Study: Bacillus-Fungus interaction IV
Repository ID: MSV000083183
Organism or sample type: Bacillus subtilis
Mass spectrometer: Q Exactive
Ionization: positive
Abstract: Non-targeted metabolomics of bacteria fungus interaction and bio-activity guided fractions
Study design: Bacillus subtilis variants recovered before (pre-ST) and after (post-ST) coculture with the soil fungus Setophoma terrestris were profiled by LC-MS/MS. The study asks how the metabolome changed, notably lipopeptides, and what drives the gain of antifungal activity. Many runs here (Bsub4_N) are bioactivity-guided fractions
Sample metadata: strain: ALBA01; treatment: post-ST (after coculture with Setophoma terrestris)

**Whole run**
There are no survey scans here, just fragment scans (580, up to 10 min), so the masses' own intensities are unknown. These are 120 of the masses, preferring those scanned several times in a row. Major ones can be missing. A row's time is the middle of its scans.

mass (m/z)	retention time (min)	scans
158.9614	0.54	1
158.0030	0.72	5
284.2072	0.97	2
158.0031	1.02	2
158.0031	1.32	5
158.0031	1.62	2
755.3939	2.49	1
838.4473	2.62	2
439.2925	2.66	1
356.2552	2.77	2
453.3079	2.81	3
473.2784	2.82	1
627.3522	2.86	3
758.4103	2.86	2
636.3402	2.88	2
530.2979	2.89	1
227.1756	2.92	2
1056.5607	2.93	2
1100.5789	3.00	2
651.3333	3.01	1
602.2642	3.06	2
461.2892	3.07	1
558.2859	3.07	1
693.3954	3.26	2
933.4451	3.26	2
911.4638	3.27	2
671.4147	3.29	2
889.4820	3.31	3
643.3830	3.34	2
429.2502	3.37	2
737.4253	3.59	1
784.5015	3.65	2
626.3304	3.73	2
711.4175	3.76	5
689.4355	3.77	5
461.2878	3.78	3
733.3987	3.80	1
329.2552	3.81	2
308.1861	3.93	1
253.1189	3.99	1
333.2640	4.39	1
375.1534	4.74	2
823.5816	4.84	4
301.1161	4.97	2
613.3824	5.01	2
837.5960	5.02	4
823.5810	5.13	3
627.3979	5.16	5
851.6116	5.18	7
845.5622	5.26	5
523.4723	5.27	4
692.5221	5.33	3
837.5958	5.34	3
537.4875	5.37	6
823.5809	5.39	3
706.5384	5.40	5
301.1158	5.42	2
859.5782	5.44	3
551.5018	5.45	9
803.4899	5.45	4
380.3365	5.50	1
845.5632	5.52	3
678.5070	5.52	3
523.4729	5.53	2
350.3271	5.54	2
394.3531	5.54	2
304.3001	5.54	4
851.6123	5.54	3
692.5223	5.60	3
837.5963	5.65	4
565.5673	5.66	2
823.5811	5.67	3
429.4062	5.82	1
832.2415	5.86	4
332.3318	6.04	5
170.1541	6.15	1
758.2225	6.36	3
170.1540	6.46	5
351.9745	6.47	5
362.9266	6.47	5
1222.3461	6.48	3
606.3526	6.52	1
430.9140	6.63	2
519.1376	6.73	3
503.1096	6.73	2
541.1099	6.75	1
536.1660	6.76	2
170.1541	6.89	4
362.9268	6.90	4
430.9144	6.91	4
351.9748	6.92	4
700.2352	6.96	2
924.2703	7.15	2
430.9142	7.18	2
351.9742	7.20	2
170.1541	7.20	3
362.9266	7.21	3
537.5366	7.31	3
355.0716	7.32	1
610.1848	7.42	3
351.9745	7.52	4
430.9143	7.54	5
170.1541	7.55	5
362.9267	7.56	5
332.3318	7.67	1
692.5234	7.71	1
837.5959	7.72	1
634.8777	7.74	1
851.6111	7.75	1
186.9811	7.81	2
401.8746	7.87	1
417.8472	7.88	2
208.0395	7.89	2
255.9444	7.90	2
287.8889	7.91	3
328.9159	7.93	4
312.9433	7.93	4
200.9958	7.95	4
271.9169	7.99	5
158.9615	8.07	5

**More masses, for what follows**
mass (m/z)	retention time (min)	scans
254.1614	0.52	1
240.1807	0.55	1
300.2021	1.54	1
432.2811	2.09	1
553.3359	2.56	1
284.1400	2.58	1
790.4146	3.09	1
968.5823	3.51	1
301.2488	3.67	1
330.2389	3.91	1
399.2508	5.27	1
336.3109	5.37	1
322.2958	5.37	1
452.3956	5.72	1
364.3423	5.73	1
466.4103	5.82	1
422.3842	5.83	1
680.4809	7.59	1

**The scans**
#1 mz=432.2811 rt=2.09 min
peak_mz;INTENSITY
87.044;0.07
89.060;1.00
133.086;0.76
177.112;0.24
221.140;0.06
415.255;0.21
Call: [M+NH4]+ of C18H38O10, probably Nonaethylene glycol, OCCOCCOCCOCCOCCOCCOCCOCCOCCO. Class: Organooxygen compounds.
Chance of each structure for C18H38O10 [M+NH4]+: Nonaethylene glycol, OCCOCCOCCOCCOCCOCCOCCOCCOCCO, p=0.88 | other, p=0.12
Fragment ions: 415.255 C18H39O10+ | 177.112 C8H17O4+ (*CCOCCOCCOCCO) | 133.086 C6H13O3+ (*CCOCCOCCO) | 89.060 C4H9O2+ (*CCOCCO) | 87.044 C4H7O2+

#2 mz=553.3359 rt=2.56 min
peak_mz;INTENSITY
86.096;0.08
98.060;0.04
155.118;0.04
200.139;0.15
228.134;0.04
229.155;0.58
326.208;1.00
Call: [M+H]+ of C26H44N6O7; a weak lead is CCC(C)C(NC(=O)C(N)CC(N)=O)C(=O)N1CCCC1C(=O)N1CCCC1C(=O)NC(CC(C)C)C(=O)O or something close to it. Class: Polypeptides.
Fragment ions: 326.208 C16H28N3O4+ | 229.155 C11H21N2O3+ | 228.134 C10H18N3O3+ | 200.139 C9H18N3O2+ | 155.118 C8H15N2O+ | 98.060 C5H8NO+ | 86.096 C5H12N+

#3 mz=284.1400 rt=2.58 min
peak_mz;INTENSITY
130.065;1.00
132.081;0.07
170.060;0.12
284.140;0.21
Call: Neutral formula C16H17N3O2 ([M+H]+); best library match cyclo(L-Trp-L-Pro), SMILES O=C1NC(Cc2c[nH]c3ccccc23)C(=O)N2CCCC12.
Fragment ions: 284.140 C16H18N3O2+ (precursor) | 170.060 C11H8NO+ | 132.081 C9H10N+ (*Cc1c[nH]c2ccccc12) | 130.065 C9H8N+ indolylmethyl (quinolinium)

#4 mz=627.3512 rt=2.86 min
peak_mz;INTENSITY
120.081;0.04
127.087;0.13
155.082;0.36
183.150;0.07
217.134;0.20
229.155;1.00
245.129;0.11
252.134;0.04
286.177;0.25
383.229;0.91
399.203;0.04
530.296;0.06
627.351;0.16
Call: [M+H]+ of C32H46N6O7; probably Isoleucine, L-prolyl-phenylalanyl-prolylglycyl-prolyl-, CCC(C)C(NC(=O)C1CCCN1C(=O)CNC(=O)C1CCCN1C(=O)C(Cc1ccccc1)NC(=O)C1CCCN1)C(=O)O or a near isomer. Class: Polypeptides.
Fragment ions: 627.351 C32H47N6O7+ (precursor) | 399.203 C21H27N4O4+ | 383.229 C18H31N4O5+ | 286.177 C13H24N3O4+ | 252.134 C12H18N3O3+ | 245.129 C14H17N2O2+ | 229.155 C11H21N2O3+ | 217.134 C13H17N2O+ | 183.150 C10H19N2O+ | 155.082 C7H11N2O2+ | 127.087 C6H11N2O+ | 120.081 C8H10N+

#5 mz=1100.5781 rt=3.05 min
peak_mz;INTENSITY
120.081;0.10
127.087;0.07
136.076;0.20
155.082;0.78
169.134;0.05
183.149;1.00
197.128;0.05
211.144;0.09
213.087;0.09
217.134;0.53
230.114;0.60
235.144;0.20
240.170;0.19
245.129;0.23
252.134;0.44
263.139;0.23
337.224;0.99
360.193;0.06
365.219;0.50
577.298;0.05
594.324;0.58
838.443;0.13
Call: [M+H]+ of C55H77N11O13; a weak lead is CCC(C)C(NC(=O)C1CCCN1C(=O)CNC(=O)C1CCCN1C(=O)C(Cc1ccccc1)NC(=O)C1CCCN1C(=O)C(Cc1ccc(O)cc1)NC(=O)C(N)C(C)C)C(=O)N1CCCC1C(=O)NC(CC(N)=O)C(=O)O or something close to it. Class: Carboxylic acids and derivatives.
Chance of each structure for C55H77N11O13 [M+H]+: CCC(C)C(NC(=O)C1CCCN1C(=O)CNC(=O)C1CCCN1C(=O)C(Cc1ccccc1)NC(=O)C1CCCN1C(=O)C(Cc1ccc(O)cc1)NC(=O)C(N)C(C)C)C(=O)N1CCCC1C(=O)NC(CC(N)=O)C(=O)O, p=0.20 | other, p=0.80
Fragment ions: 263.139 C14H19N2O3+ | 252.134 C12H18N3O3+ | 245.129 C14H17N2O2+ | 240.170 C12H22N3O2+ | 235.144 C13H19N2O2+ | 230.114 C9H16N3O4+ | 217.134 C13H17N2O+ | 213.087 C9H13N2O4+ | 211.144 C11H19N2O2+ | 197.128 C10H17N2O2+ | 183.149 C10H19N2O+ | 169.134 C9H17N2O+ | 155.082 C7H11N2O2+ | 136.076 C8H10NO+ | 127.087 C6H11N2O+ | 120.081 C8H10N+

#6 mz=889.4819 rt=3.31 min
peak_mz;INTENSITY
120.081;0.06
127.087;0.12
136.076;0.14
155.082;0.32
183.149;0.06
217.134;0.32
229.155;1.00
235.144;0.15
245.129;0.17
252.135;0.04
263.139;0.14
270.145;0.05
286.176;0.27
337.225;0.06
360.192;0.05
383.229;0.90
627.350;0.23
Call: [M+H]+ of C46H64N8O10; a weak lead is CCC(C)C(NC(=O)C1CCCN1C(=O)CNC(=O)C1CCCN1C(=O)C(Cc1ccccc1)NC(=O)C1CCCN1C(=O)C(Cc1ccc(O)cc1)NC(=O)C(N)C(C)C)C(=O)O or something close to it. Class: Carboxylic acids and derivatives.
Chance of each structure for C46H64N8O10 [M+H]+: CCC(C)C(NC(=O)C1CCCN1C(=O)CNC(=O)C1CCCN1C(=O)C(Cc1ccccc1)NC(=O)C1CCCN1C(=O)C(Cc1ccc(O)cc1)NC(=O)C(N)C(C)C)C(=O)O, p=0.37 | CCC(C)C(NC(=O)C1CCCN1C(=O)CNC(=O)C1CCCN1C(=O)C(Cc1ccccc1)NC(=O)C1CCCN1C(=O)C(NC(=O)C(N)Cc1ccc(O)cc1)C(C)C)C(=O)O (in silico), p=0.03 | other, p=0.60
Fragment ions: 627.350 C32H47N6O7+ | 337.225 C17H29N4O3+ | 286.176 C13H24N3O4+ | 263.139 C14H19N2O3+ | 252.135 C12H18N3O3+ | 245.129 C14H17N2O2+ | 235.144 C13H19N2O2+ | 229.155 C11H21N2O3+ | 217.134 C13H17N2O+ | 183.149 C10H19N2O+ | 155.082 C7H11N2O2+ | 136.076 C8H10NO+ | 127.087 C6H11N2O+ | 120.081 C8H10N+

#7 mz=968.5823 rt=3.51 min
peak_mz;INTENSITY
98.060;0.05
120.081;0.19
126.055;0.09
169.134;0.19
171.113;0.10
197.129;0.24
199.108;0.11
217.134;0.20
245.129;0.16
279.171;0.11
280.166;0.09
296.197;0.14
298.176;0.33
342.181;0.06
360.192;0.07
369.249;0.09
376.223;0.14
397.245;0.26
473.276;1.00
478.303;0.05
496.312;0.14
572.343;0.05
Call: [M+H]+ of C49H77N9O11; a weak lead is CC(C)CC(NC(=O)C(Cc1ccccc1)NC(=O)C1CCCN1C(=O)C1CCCN1C(=O)C(NC(=O)C(NC(=O)C(NC(=O)C1CCCN1C(=O)C(N)C(C)O)C(C)C)C(C)C)C(C)C)C(=O)O or something close to it. Class: Polypeptides.
Chance of each structure for C49H77N9O11 [M+H]+: CC(C)CC(NC(=O)C(Cc1ccccc1)NC(=O)C1CCCN1C(=O)C1CCCN1C(=O)C(NC(=O)C(NC(=O)C(NC(=O)C1CCCN1C(=O)C(N)C(C)O)C(C)C)C(C)C)C(C)C)C(=O)O, p=0.29 | other, p=0.71
Fragment ions: 376.223 C20H30N3O4+ | 342.181 C19H24N3O3+ | 298.176 C14H24N3O4+ | 296.197 C15H26N3O3+ | 280.166 C14H22N3O3+ | 279.171 C15H23N2O3+ | 245.129 C14H17N2O2+ | 217.134 C13H17N2O+ | 199.108 C9H15N2O3+ | 197.129 C10H17N2O2+ | 171.113 C8H15N2O2+ | 169.134 C9H17N2O+ | 126.055 C6H8NO2+ | 120.081 C8H10N+ | 98.060 C5H8NO+

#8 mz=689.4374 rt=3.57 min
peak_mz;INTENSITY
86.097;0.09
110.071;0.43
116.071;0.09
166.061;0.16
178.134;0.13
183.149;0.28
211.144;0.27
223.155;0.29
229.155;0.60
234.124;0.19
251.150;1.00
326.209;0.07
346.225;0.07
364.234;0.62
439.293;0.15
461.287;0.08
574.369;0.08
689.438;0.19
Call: [M+H]+ of C34H56N8O7; a weak lead is CC(C)CC(N)C(=O)NC(Cc1cnc[nH]1)C(=O)NC(CC(C)C)C(=O)N1CCCC1C(=O)NC(CC(C)C)C(=O)N1CCCC1C(=O)O or something close to it. Class: Polypeptides.
Chance of each structure for C34H56N8O7 [M+H]+: CC(C)CC(N)C(=O)NC(Cc1cnc[nH]1)C(=O)NC(CC(C)C)C(=O)N1CCCC1C(=O)NC(CC(C)C)C(=O)N1CCCC1C(=O)O, p=0.37 | other, p=0.63
Fragment ions: 689.438 C34H57N8O7+ (precursor) | 461.287 C23H37N6O4+ | 346.225 C18H28N5O2+ | 251.150 C12H19N4O2+ | 234.124 C12H16N3O2+ | 229.155 C11H21N2O3+ | 223.155 C11H19N4O+ | 211.144 C11H19N2O2+ | 183.149 C10H19N2O+ | 178.134 C10H16N3+ | 166.061 C7H8N3O2+ | 116.071 C5H10NO2+ | 110.071 C5H8N3+ | 86.097 C5H12N+

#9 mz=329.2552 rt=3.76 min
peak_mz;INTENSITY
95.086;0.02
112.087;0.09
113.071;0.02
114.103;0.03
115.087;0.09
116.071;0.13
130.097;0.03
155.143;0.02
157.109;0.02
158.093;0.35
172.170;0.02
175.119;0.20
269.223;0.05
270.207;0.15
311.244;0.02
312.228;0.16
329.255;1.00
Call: Putatively C10:0 N-Acyl Arginine (C16H32N4O3, [M+H]+): CCCCCCCCCC(=O)NC(CCCN=C(N)N)C(=O)O Stereochemistry is not determined.
Fragment ions: 329.255 C16H33N4O3+ (precursor) | 312.228 C16H30N3O3+ | 311.244 C16H31N4O2+ | 270.207 C15H28NO3+ (*CCCC(NC(=O)CCCCCCCCC)C(=O)O) | 269.223 C15H29N2O2+ | 175.119 C6H15N4O2+ (*NC(CCCN=C(N)N)C(=O)O) | 172.170 C10H22NO+ (*NC(=O)CCCCCCCCC) | 158.093 C6H12N3O2+ (*C(CCCN=C(N)N)C(=O)O) | 157.109 C6H13N4O+ | 155.143 C10H19O+ (*C(=O)CCCCCCCCC) | 130.097 C5H12N3O+ | 116.071 C5H10NO2+ | 115.087 C5H11N2O+ | 114.103 C5H12N3+ | 113.071 C5H9N2O+ | 112.087 C5H10N3+ | 95.086 C7H11+

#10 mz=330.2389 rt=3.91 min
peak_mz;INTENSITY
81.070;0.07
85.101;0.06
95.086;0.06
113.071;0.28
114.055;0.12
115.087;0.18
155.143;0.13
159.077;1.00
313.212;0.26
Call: Level 2: C16H31N3O4 | [M+H]+ | C(CCCNC(N)=O)(NC(=O)CCCCCCCCC)C(=O)O.
Fragment ions: 313.212 C16H29N2O4+ | 159.077 C6H11N2O3+ (*C(CCCNC(N)=O)C(=O)O) | 155.143 C10H19O+ (*C(=O)CCCCCCCCC) | 115.087 C5H11N2O+ | 114.055 C5H8NO2+ | 113.071 C5H9N2O+ | 95.086 C7H11+ | 85.101 C6H13+ (*CCCCCC) | 81.070 C6H9+

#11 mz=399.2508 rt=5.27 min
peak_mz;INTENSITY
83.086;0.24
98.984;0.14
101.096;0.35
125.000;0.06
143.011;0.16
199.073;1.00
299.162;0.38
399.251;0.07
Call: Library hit: Tri(butoxyethyl)phosphate; C18H39O7P; [M+H]+; CCCCOCCOP(=O)(OCCOCCCC)OCCOCCCC. Isomers are not excluded. Belongs to Organic phosphoric acids and derivatives.
Fragment ions: 399.251 C18H40O7P+ (precursor) | 299.162 C12H28O6P+ (*OP(=O)(OCCOCCCC)OCCOCCCC) | 199.073 C6H16O5P+ | 143.011 C2H8O5P+ | 125.000 C2H6O4P+ | 101.096 C6H13O+ (*CCOCCCC) | 98.984 H4O4P+ | 83.086 C6H11+

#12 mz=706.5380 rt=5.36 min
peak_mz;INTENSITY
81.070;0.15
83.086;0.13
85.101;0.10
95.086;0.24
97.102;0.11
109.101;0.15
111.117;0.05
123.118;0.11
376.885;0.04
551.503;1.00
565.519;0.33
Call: phosphatidylethanolamine; PE 33:0; C38H76NO8P; [M+H]+. Only the total of carbons and double bonds is known.
Fragment ions: 565.519 C36H69O4+ | 551.503 C35H67O4+ | 123.118 C9H15+ | 111.117 C8H15+ | 109.101 C8H13+ | 97.102 C7H13+ | 95.086 C7H11+ | 85.101 C6H13+ | 83.086 C6H11+ | 81.070 C6H9+

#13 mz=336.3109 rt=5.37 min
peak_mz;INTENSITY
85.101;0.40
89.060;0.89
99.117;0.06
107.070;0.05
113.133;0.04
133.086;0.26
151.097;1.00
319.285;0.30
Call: [M+NH4]+ of C18H38O4; probably Triethylene Glycol Monododecyl Ether, CCCCCCCCCCCCOCCOCCOCCO or a near isomer. Class: Organooxygen compounds.
Fragment ions: 319.285 C18H39O4+ | 151.097 C6H15O4+ | 113.133 C8H17+ | 107.070 C4H11O3+ | 99.117 C7H15+ | 85.101 C6H13+

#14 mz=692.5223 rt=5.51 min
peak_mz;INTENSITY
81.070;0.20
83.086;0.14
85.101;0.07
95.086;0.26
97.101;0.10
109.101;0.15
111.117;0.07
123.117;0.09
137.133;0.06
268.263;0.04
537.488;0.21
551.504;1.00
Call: phosphatidylethanolamine; PE 32:0; C37H74NO8P; [M+H]+. Only the total of carbons and double bonds is known.
Fragment ions: 551.504 C35H67O4+ | 537.488 C34H65O4+ | 268.263 C17H34NO+ | 137.133 C10H17+ | 123.117 C9H15+ | 111.117 C8H15+ | 109.101 C8H13+ | 97.101 C7H13+ | 95.086 C7H11+ | 85.101 C6H13+ | 83.086 C6H11+ | 81.070 C6H9+

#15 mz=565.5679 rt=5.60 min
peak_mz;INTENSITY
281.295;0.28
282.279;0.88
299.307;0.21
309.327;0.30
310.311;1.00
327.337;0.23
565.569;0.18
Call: [M+H]+ of C36H72N2O2; a weak lead is N-[2-(hexadecanoylamino)ethyl]octadecanamide, CCCCCCCCCCCCCCCCCC(=O)NCCNC(=O)CCCCCCCCCCCCCCC or something close to it. Class: Fatty Acyls.
Chance of each structure for C36H72N2O2 [M+H]+: N-[2-(hexadecanoylamino)ethyl]octadecanamide, CCCCCCCCCCCCCCCCCC(=O)NCCNC(=O)CCCCCCCCCCCCCCC, p=0.43 | other, p=0.57
Fragment ions: 565.569 C36H73N2O2+ (precursor) | 327.337 C20H43N2O+ | 310.311 C20H40NO+ | 309.327 C20H41N2+ | 299.307 C18H39N2O+ | 282.279 C18H36NO+ | 281.295 C18H37N2+

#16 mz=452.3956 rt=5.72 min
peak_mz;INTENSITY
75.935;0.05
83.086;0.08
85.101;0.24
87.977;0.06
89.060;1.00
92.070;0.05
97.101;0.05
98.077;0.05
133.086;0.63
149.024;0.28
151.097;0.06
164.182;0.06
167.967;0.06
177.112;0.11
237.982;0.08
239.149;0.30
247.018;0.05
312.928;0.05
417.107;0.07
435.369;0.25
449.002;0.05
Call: [M+NH4]+ of C24H50O6; a weak lead is CCCCCCCCCCCCCCOCCOCCOCCOCCOCCO or something close to it. Class: Organooxygen compounds.
Fragment ions: 435.369 C24H51O6+ | 239.149 C10H23O6+ | 151.097 C6H15O4+ | 97.101 C7H13+ | 85.101 C6H13+ | 83.086 C6H11+

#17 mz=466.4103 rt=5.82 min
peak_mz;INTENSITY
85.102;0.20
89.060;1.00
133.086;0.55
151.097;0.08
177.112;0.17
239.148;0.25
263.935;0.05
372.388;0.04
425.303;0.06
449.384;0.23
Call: [M+NH4]+ of C25H52O6; a weak lead is CCCCCCCCCCCCCCCOCCOCCOCCOCCOCCO or something close to it. Class: Organooxygen compounds.
Fragment ions: 449.384 C25H53O6+ | 239.148 C10H23O6+ | 151.097 C6H15O4+ | 85.102 C6H13+

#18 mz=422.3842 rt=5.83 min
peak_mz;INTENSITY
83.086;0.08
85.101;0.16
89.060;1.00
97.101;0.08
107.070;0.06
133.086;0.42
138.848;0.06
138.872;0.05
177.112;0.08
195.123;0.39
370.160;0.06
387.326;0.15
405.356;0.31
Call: [M+NH4]+ of C23H48O5; a weak lead is 2-[2-[2-(2-pentadecoxyethoxy)ethoxy]ethoxy]ethanol, CCCCCCCCCCCCCCCOCCOCCOCCOCCO or something close to it. Class: Organooxygen compounds.
Fragment ions: 195.123 C8H19O5+ | 107.070 C4H11O3+ | 97.101 C7H13+ | 85.101 C6H13+ | 83.086 C6H11+

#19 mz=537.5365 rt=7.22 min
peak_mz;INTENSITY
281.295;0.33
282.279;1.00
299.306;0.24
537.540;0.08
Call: [M+H]+ of C34H68N2O2; probably N-[2-(hexadecanoylamino)ethyl]hexadecanamide, CCCCCCCCCCCCCCCC(=O)NCCNC(=O)CCCCCCCCCCCCCCC or a near isomer.
Fragment ions: 537.540 C34H69N2O2+ (precursor) | 299.306 C18H39N2O+ | 282.279 C18H36NO+ | 281.295 C18H37N2+

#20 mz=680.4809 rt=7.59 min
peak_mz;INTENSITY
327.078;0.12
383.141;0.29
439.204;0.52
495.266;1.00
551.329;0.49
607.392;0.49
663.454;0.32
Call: [M+NH4]+ of C42H63O4P, probably Tris(2,4-di-tert-butylphenyl)phosphate, CC(C)(C)c1ccc(OP(=O)(Oc2ccc(C(C)(C)C)cc2C(C)(C)C)Oc2ccc(C(C)(C)C)cc2C(C)(C)C)c(C(C)(C)C)c1.
Chance of each structure for C42H63O4P [M+NH4]+: Tris(2,4-di-tert-butylphenyl)phosphate, CC(C)(C)c1ccc(OP(=O)(Oc2ccc(C(C)(C)C)cc2C(C)(C)C)Oc2ccc(C(C)(C)C)cc2C(C)(C)C)c(C(C)(C)C)c1, p=0.84 | other, p=0.16
Fragment ions: 663.454 C42H64O4P+ | 607.392 C38H56O4P+ | 551.329 C34H48O4P+ | 495.266 C30H40O4P+ | 439.204 C26H32O4P+ | 383.141 C22H24O4P+ | 327.078 C18H16O4P+

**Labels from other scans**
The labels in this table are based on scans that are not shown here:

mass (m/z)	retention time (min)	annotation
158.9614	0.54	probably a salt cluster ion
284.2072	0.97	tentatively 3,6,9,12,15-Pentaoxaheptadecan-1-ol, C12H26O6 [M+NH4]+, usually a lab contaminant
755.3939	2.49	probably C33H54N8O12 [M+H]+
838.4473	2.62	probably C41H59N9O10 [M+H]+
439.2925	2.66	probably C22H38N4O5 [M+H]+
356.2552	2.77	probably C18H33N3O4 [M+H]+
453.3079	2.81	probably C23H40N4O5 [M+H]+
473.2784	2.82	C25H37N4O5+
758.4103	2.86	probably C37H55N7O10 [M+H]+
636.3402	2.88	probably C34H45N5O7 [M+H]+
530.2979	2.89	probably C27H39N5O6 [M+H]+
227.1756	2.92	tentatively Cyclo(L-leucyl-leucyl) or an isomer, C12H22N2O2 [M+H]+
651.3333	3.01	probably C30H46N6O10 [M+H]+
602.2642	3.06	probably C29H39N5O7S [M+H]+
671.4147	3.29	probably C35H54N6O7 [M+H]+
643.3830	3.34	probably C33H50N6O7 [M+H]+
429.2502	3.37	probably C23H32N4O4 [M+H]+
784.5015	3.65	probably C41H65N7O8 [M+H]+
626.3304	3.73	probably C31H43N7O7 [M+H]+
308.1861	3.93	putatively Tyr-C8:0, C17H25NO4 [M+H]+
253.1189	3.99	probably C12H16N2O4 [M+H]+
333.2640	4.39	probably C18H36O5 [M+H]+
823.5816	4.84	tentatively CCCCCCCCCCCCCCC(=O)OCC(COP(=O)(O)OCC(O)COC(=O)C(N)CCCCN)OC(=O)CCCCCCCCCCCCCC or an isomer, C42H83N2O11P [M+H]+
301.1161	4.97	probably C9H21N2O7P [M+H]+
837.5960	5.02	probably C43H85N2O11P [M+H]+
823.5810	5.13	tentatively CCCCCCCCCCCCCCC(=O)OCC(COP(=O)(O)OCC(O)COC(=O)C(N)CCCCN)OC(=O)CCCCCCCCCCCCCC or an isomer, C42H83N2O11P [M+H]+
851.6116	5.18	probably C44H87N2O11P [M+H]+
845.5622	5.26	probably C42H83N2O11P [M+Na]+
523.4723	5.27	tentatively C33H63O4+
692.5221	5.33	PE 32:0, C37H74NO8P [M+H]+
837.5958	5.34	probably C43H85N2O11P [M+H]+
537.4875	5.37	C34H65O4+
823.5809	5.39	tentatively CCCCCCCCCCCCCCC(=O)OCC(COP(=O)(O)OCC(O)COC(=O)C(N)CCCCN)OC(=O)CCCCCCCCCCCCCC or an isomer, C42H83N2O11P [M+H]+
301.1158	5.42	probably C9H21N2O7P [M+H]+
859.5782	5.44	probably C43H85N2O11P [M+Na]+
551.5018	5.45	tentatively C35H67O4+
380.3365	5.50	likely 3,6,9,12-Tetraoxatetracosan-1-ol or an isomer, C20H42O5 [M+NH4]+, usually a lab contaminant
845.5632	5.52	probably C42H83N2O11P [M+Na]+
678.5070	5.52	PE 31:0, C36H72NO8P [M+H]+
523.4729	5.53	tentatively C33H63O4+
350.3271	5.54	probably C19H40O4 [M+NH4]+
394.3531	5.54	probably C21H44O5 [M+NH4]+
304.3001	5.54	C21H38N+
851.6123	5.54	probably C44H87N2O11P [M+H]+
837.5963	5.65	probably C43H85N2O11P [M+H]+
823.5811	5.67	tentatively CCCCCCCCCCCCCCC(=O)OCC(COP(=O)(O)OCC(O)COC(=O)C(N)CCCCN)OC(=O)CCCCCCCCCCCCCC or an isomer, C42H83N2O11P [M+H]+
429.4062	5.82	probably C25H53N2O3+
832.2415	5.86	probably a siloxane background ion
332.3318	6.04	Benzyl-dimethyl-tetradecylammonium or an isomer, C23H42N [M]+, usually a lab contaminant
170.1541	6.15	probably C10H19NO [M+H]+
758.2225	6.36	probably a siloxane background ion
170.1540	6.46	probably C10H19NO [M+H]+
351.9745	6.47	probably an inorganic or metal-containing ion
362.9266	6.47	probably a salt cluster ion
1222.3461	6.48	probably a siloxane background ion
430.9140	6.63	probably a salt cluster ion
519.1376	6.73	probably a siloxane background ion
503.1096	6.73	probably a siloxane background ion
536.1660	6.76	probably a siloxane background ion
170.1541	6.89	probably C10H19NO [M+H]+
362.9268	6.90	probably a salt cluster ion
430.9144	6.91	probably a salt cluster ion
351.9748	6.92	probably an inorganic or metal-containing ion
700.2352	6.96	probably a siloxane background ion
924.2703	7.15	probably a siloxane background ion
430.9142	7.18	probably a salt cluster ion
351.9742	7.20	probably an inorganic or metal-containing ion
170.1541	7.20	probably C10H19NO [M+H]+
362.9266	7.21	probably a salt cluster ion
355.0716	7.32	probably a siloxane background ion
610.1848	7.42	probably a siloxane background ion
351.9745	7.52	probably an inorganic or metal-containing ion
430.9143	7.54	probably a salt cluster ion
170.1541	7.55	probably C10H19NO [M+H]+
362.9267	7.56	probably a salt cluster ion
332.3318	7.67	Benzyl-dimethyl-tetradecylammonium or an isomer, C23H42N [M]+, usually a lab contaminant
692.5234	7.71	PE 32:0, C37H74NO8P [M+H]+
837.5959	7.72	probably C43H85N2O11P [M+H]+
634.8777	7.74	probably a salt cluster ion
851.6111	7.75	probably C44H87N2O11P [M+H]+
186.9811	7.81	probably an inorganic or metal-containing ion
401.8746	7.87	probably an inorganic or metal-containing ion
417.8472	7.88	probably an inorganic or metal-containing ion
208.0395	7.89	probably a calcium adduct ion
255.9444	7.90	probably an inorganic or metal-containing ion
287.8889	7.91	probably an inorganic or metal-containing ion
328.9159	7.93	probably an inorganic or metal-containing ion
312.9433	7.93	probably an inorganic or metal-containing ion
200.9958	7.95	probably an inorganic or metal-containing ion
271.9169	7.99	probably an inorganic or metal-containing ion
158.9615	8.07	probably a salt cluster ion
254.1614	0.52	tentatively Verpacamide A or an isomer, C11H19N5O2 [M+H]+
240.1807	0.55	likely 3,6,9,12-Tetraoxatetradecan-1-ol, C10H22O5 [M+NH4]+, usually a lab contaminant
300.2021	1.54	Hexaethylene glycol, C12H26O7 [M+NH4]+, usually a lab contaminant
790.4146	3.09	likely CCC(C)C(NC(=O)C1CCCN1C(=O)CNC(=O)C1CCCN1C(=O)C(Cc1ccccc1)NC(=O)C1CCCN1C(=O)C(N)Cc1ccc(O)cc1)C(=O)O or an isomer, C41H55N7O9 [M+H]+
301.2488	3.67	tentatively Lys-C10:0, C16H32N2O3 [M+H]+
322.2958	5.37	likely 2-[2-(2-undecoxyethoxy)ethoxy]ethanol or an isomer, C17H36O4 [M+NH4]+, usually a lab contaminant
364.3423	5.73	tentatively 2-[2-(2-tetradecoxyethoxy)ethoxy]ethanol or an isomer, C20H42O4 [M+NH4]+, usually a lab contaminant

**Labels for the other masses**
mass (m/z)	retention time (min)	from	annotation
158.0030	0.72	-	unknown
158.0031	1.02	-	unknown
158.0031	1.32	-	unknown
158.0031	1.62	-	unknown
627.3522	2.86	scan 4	likely Isoleucine, L-prolyl-phenylalanyl-prolylglycyl-prolyl- or an isomer, C32H46N6O7 [M+H]+
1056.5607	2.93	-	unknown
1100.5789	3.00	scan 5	tentatively CCC(C)C(NC(=O)C1CCCN1C(=O)CNC(=O)C1CCCN1C(=O)C(Cc1ccccc1)NC(=O)C1CCCN1C(=O)C(Cc1ccc(O)cc1)NC(=O)C(N)C(C)C)C(=O)N1CCCC1C(=O)NC(CC(N)=O)C(=O)O or an isomer, C55H77N11O13 [M+H]+
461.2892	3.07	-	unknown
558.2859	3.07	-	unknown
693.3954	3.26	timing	probably [M+Na]+ of the molecule that gives 671.4147 (C35H54N6O7)
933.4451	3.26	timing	probably [M+2Na-H]+ of the molecule that gives 889.4820 (C46H64N8O10)
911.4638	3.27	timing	probably [M+Na]+ of the molecule that gives 889.4820 (C46H64N8O10)
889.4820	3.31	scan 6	tentatively CCC(C)C(NC(=O)C1CCCN1C(=O)CNC(=O)C1CCCN1C(=O)C(Cc1ccccc1)NC(=O)C1CCCN1C(=O)C(Cc1ccc(O)cc1)NC(=O)C(N)C(C)C)C(=O)O or an isomer, C46H64N8O10 [M+H]+
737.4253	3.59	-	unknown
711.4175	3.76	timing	probably [M+Na]+ of the molecule that gives 689.4355 (C34H56N8O7)
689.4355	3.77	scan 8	tentatively CC(C)CC(N)C(=O)NC(Cc1cnc[nH]1)C(=O)NC(CC(C)C)C(=O)N1CCCC1C(=O)NC(CC(C)C)C(=O)N1CCCC1C(=O)O or an isomer, C34H56N8O7 [M+H]+
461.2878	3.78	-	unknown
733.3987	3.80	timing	probably [M+2Na-H]+ of the molecule that gives 689.4355 (C34H56N8O7)
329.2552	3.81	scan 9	putatively C10:0 N-Acyl Arginine, C16H32N4O3 [M+H]+
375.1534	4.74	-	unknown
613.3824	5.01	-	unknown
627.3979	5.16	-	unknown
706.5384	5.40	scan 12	PE 33:0, C38H76NO8P [M+H]+
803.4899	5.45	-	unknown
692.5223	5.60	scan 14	PE 32:0, C37H74NO8P [M+H]+
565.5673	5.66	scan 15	tentatively N-[2-(hexadecanoylamino)ethyl]octadecanamide or an isomer, C36H72N2O2 [M+H]+, usually a lab contaminant
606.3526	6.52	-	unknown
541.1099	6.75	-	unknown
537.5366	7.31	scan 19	likely N-[2-(hexadecanoylamino)ethyl]hexadecanamide or an isomer, C34H68N2O2 [M+H]+, usually a lab contaminant
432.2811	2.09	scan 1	likely Nonaethylene glycol, C18H38O10 [M+NH4]+, usually a lab contaminant
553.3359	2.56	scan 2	tentatively CCC(C)C(NC(=O)C(N)CC(N)=O)C(=O)N1CCCC1C(=O)N1CCCC1C(=O)NC(CC(C)C)C(=O)O or an isomer, C26H44N6O7 [M+H]+
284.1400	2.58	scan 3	putatively cyclo(L-Trp-L-Pro), C16H17N3O2 [M+H]+
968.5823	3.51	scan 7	tentatively CC(C)CC(NC(=O)C(Cc1ccccc1)NC(=O)C1CCCN1C(=O)C1CCCN1C(=O)C(NC(=O)C(NC(=O)C(NC(=O)C1CCCN1C(=O)C(N)C(C)O)C(C)C)C(C)C)C(C)C)C(=O)O or an isomer, C49H77N9O11 [M+H]+
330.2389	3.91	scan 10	putatively CCCCCCCCCC(=O)NC(CCCNC(N)=O)C(=O)O, C16H31N3O4 [M+H]+
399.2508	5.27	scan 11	putatively Tri(butoxyethyl)phosphate, C18H39O7P [M+H]+, usually a lab contaminant
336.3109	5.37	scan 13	likely Triethylene Glycol Monododecyl Ether or an isomer, C18H38O4 [M+NH4]+, usually a lab contaminant
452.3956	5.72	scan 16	tentatively CCCCCCCCCCCCCCOCCOCCOCCOCCOCCO or an isomer, C24H50O6 [M+NH4]+, usually a lab contaminant
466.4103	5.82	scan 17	tentatively CCCCCCCCCCCCCCCOCCOCCOCCOCCOCCO or an isomer, C25H52O6 [M+NH4]+, usually a lab contaminant
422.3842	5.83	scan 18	tentatively 2-[2-[2-(2-pentadecoxyethoxy)ethoxy]ethoxy]ethanol or an isomer, C23H48O5 [M+NH4]+, usually a lab contaminant
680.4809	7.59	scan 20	likely Tris(2,4-di-tert-butylphenyl)phosphate, C42H63O4P [M+NH4]+, usually a lab contaminant

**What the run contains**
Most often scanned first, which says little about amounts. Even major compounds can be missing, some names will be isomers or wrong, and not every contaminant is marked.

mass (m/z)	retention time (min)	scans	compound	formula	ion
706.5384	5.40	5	PE 33:0	C38H76NO8P	[M+H]+
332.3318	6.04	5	Benzyl-dimethyl-tetradecylammonium or an isomer, usually a lab contaminant	C23H42N	[M]+
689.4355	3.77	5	tentatively CC(C)CC(N)C(=O)NC(Cc1cnc[nH]1)C(=O)NC(CC(C)C)C(=O)N1CCCC1C(=O)NC(CC(C)C)C(=O)N1CCCC1C(=O)O or an isomer	C34H56N8O7	[M+H]+
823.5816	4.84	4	tentatively CCCCCCCCCCCCCCC(=O)OCC(COP(=O)(O)OCC(O)COC(=O)C(N)CCCCN)OC(=O)CCCCCCCCCCCCCC or an isomer	C42H83N2O11P	[M+H]+
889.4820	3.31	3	tentatively CCC(C)C(NC(=O)C1CCCN1C(=O)CNC(=O)C1CCCN1C(=O)C(Cc1ccccc1)NC(=O)C1CCCN1C(=O)C(Cc1ccc(O)cc1)NC(=O)C(N)C(C)C)C(=O)O or an isomer	C46H64N8O10	[M+H]+
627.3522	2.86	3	likely Isoleucine, L-prolyl-phenylalanyl-prolylglycyl-prolyl- or an isomer	C32H46N6O7	[M+H]+
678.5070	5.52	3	PE 31:0	C36H72NO8P	[M+H]+
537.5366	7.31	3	likely N-[2-(hexadecanoylamino)ethyl]hexadecanamide or an isomer, usually a lab contaminant	C34H68N2O2	[M+H]+
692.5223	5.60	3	PE 32:0	C37H74NO8P	[M+H]+
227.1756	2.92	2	tentatively Cyclo(L-leucyl-leucyl) or an isomer	C12H22N2O2	[M+H]+
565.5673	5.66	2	tentatively N-[2-(hexadecanoylamino)ethyl]octadecanamide or an isomer, usually a lab contaminant	C36H72N2O2	[M+H]+
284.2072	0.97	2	tentatively 3,6,9,12,15-Pentaoxaheptadecan-1-ol, usually a lab contaminant	C12H26O6	[M+NH4]+
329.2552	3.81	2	putatively C10:0 N-Acyl Arginine	C16H32N4O3	[M+H]+
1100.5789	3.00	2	tentatively CCC(C)C(NC(=O)C1CCCN1C(=O)CNC(=O)C1CCCN1C(=O)C(Cc1ccccc1)NC(=O)C1CCCN1C(=O)C(Cc1ccc(O)cc1)NC(=O)C(N)C(C)C)C(=O)N1CCCC1C(=O)NC(CC(N)=O)C(=O)O or an isomer	C55H77N11O13	[M+H]+
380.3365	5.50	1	likely 3,6,9,12-Tetraoxatetracosan-1-ol or an isomer, usually a lab contaminant	C20H42O5	[M+NH4]+
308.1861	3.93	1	putatively Tyr-C8:0	C17H25NO4	[M+H]+
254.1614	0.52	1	tentatively Verpacamide A or an isomer	C11H19N5O2	[M+H]+
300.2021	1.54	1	Hexaethylene glycol, usually a lab contaminant	C12H26O7	[M+NH4]+
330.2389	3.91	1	putatively CCCCCCCCCC(=O)NC(CCCNC(N)=O)C(=O)O	C16H31N3O4	[M+H]+
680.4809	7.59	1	likely Tris(2,4-di-tert-butylphenyl)phosphate, usually a lab contaminant	C42H63O4P	[M+NH4]+
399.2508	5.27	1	putatively Tri(butoxyethyl)phosphate, usually a lab contaminant	C18H39O7P	[M+H]+
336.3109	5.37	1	likely Triethylene Glycol Monododecyl Ether or an isomer, usually a lab contaminant	C18H38O4	[M+NH4]+
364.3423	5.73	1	tentatively 2-[2-(2-tetradecoxyethoxy)ethoxy]ethanol or an isomer, usually a lab contaminant	C20H42O4	[M+NH4]+
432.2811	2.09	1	likely Nonaethylene glycol, usually a lab contaminant	C18H38O10	[M+NH4]+
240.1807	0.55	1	likely 3,6,9,12-Tetraoxatetradecan-1-ol, usually a lab contaminant	C10H22O5	[M+NH4]+
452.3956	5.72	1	tentatively CCCCCCCCCCCCCCOCCOCCOCCOCCOCCO or an isomer, usually a lab contaminant	C24H50O6	[M+NH4]+
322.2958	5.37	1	likely 2-[2-(2-undecoxyethoxy)ethoxy]ethanol or an isomer, usually a lab contaminant	C17H36O4	[M+NH4]+
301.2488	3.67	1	tentatively Lys-C10:0	C16H32N2O3	[M+H]+
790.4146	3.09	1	likely CCC(C)C(NC(=O)C1CCCN1C(=O)CNC(=O)C1CCCN1C(=O)C(Cc1ccccc1)NC(=O)C1CCCN1C(=O)C(N)Cc1ccc(O)cc1)C(=O)O or an isomer	C41H55N7O9	[M+H]+
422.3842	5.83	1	tentatively 2-[2-[2-(2-pentadecoxyethoxy)ethoxy]ethoxy]ethanol or an isomer, usually a lab contaminant	C23H48O5	[M+NH4]+
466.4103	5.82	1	tentatively CCCCCCCCCCCCCCCOCCOCCOCCOCCOCCO or an isomer, usually a lab contaminant	C25H52O6	[M+NH4]+
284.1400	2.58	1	putatively cyclo(L-Trp-L-Pro)	C16H17N3O2	[M+H]+
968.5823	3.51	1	tentatively CC(C)CC(NC(=O)C(Cc1ccccc1)NC(=O)C1CCCN1C(=O)C1CCCN1C(=O)C(NC(=O)C(NC(=O)C(NC(=O)C1CCCN1C(=O)C(N)C(C)O)C(C)C)C(C)C)C(C)C)C(=O)O or an isomer	C49H77N9O11	[M+H]+
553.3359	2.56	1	tentatively CCC(C)C(NC(=O)C(N)CC(N)=O)C(=O)N1CCCC1C(=O)N1CCCC1C(=O)NC(CC(C)C)C(=O)O or an isomer	C26H44N6O7	[M+H]+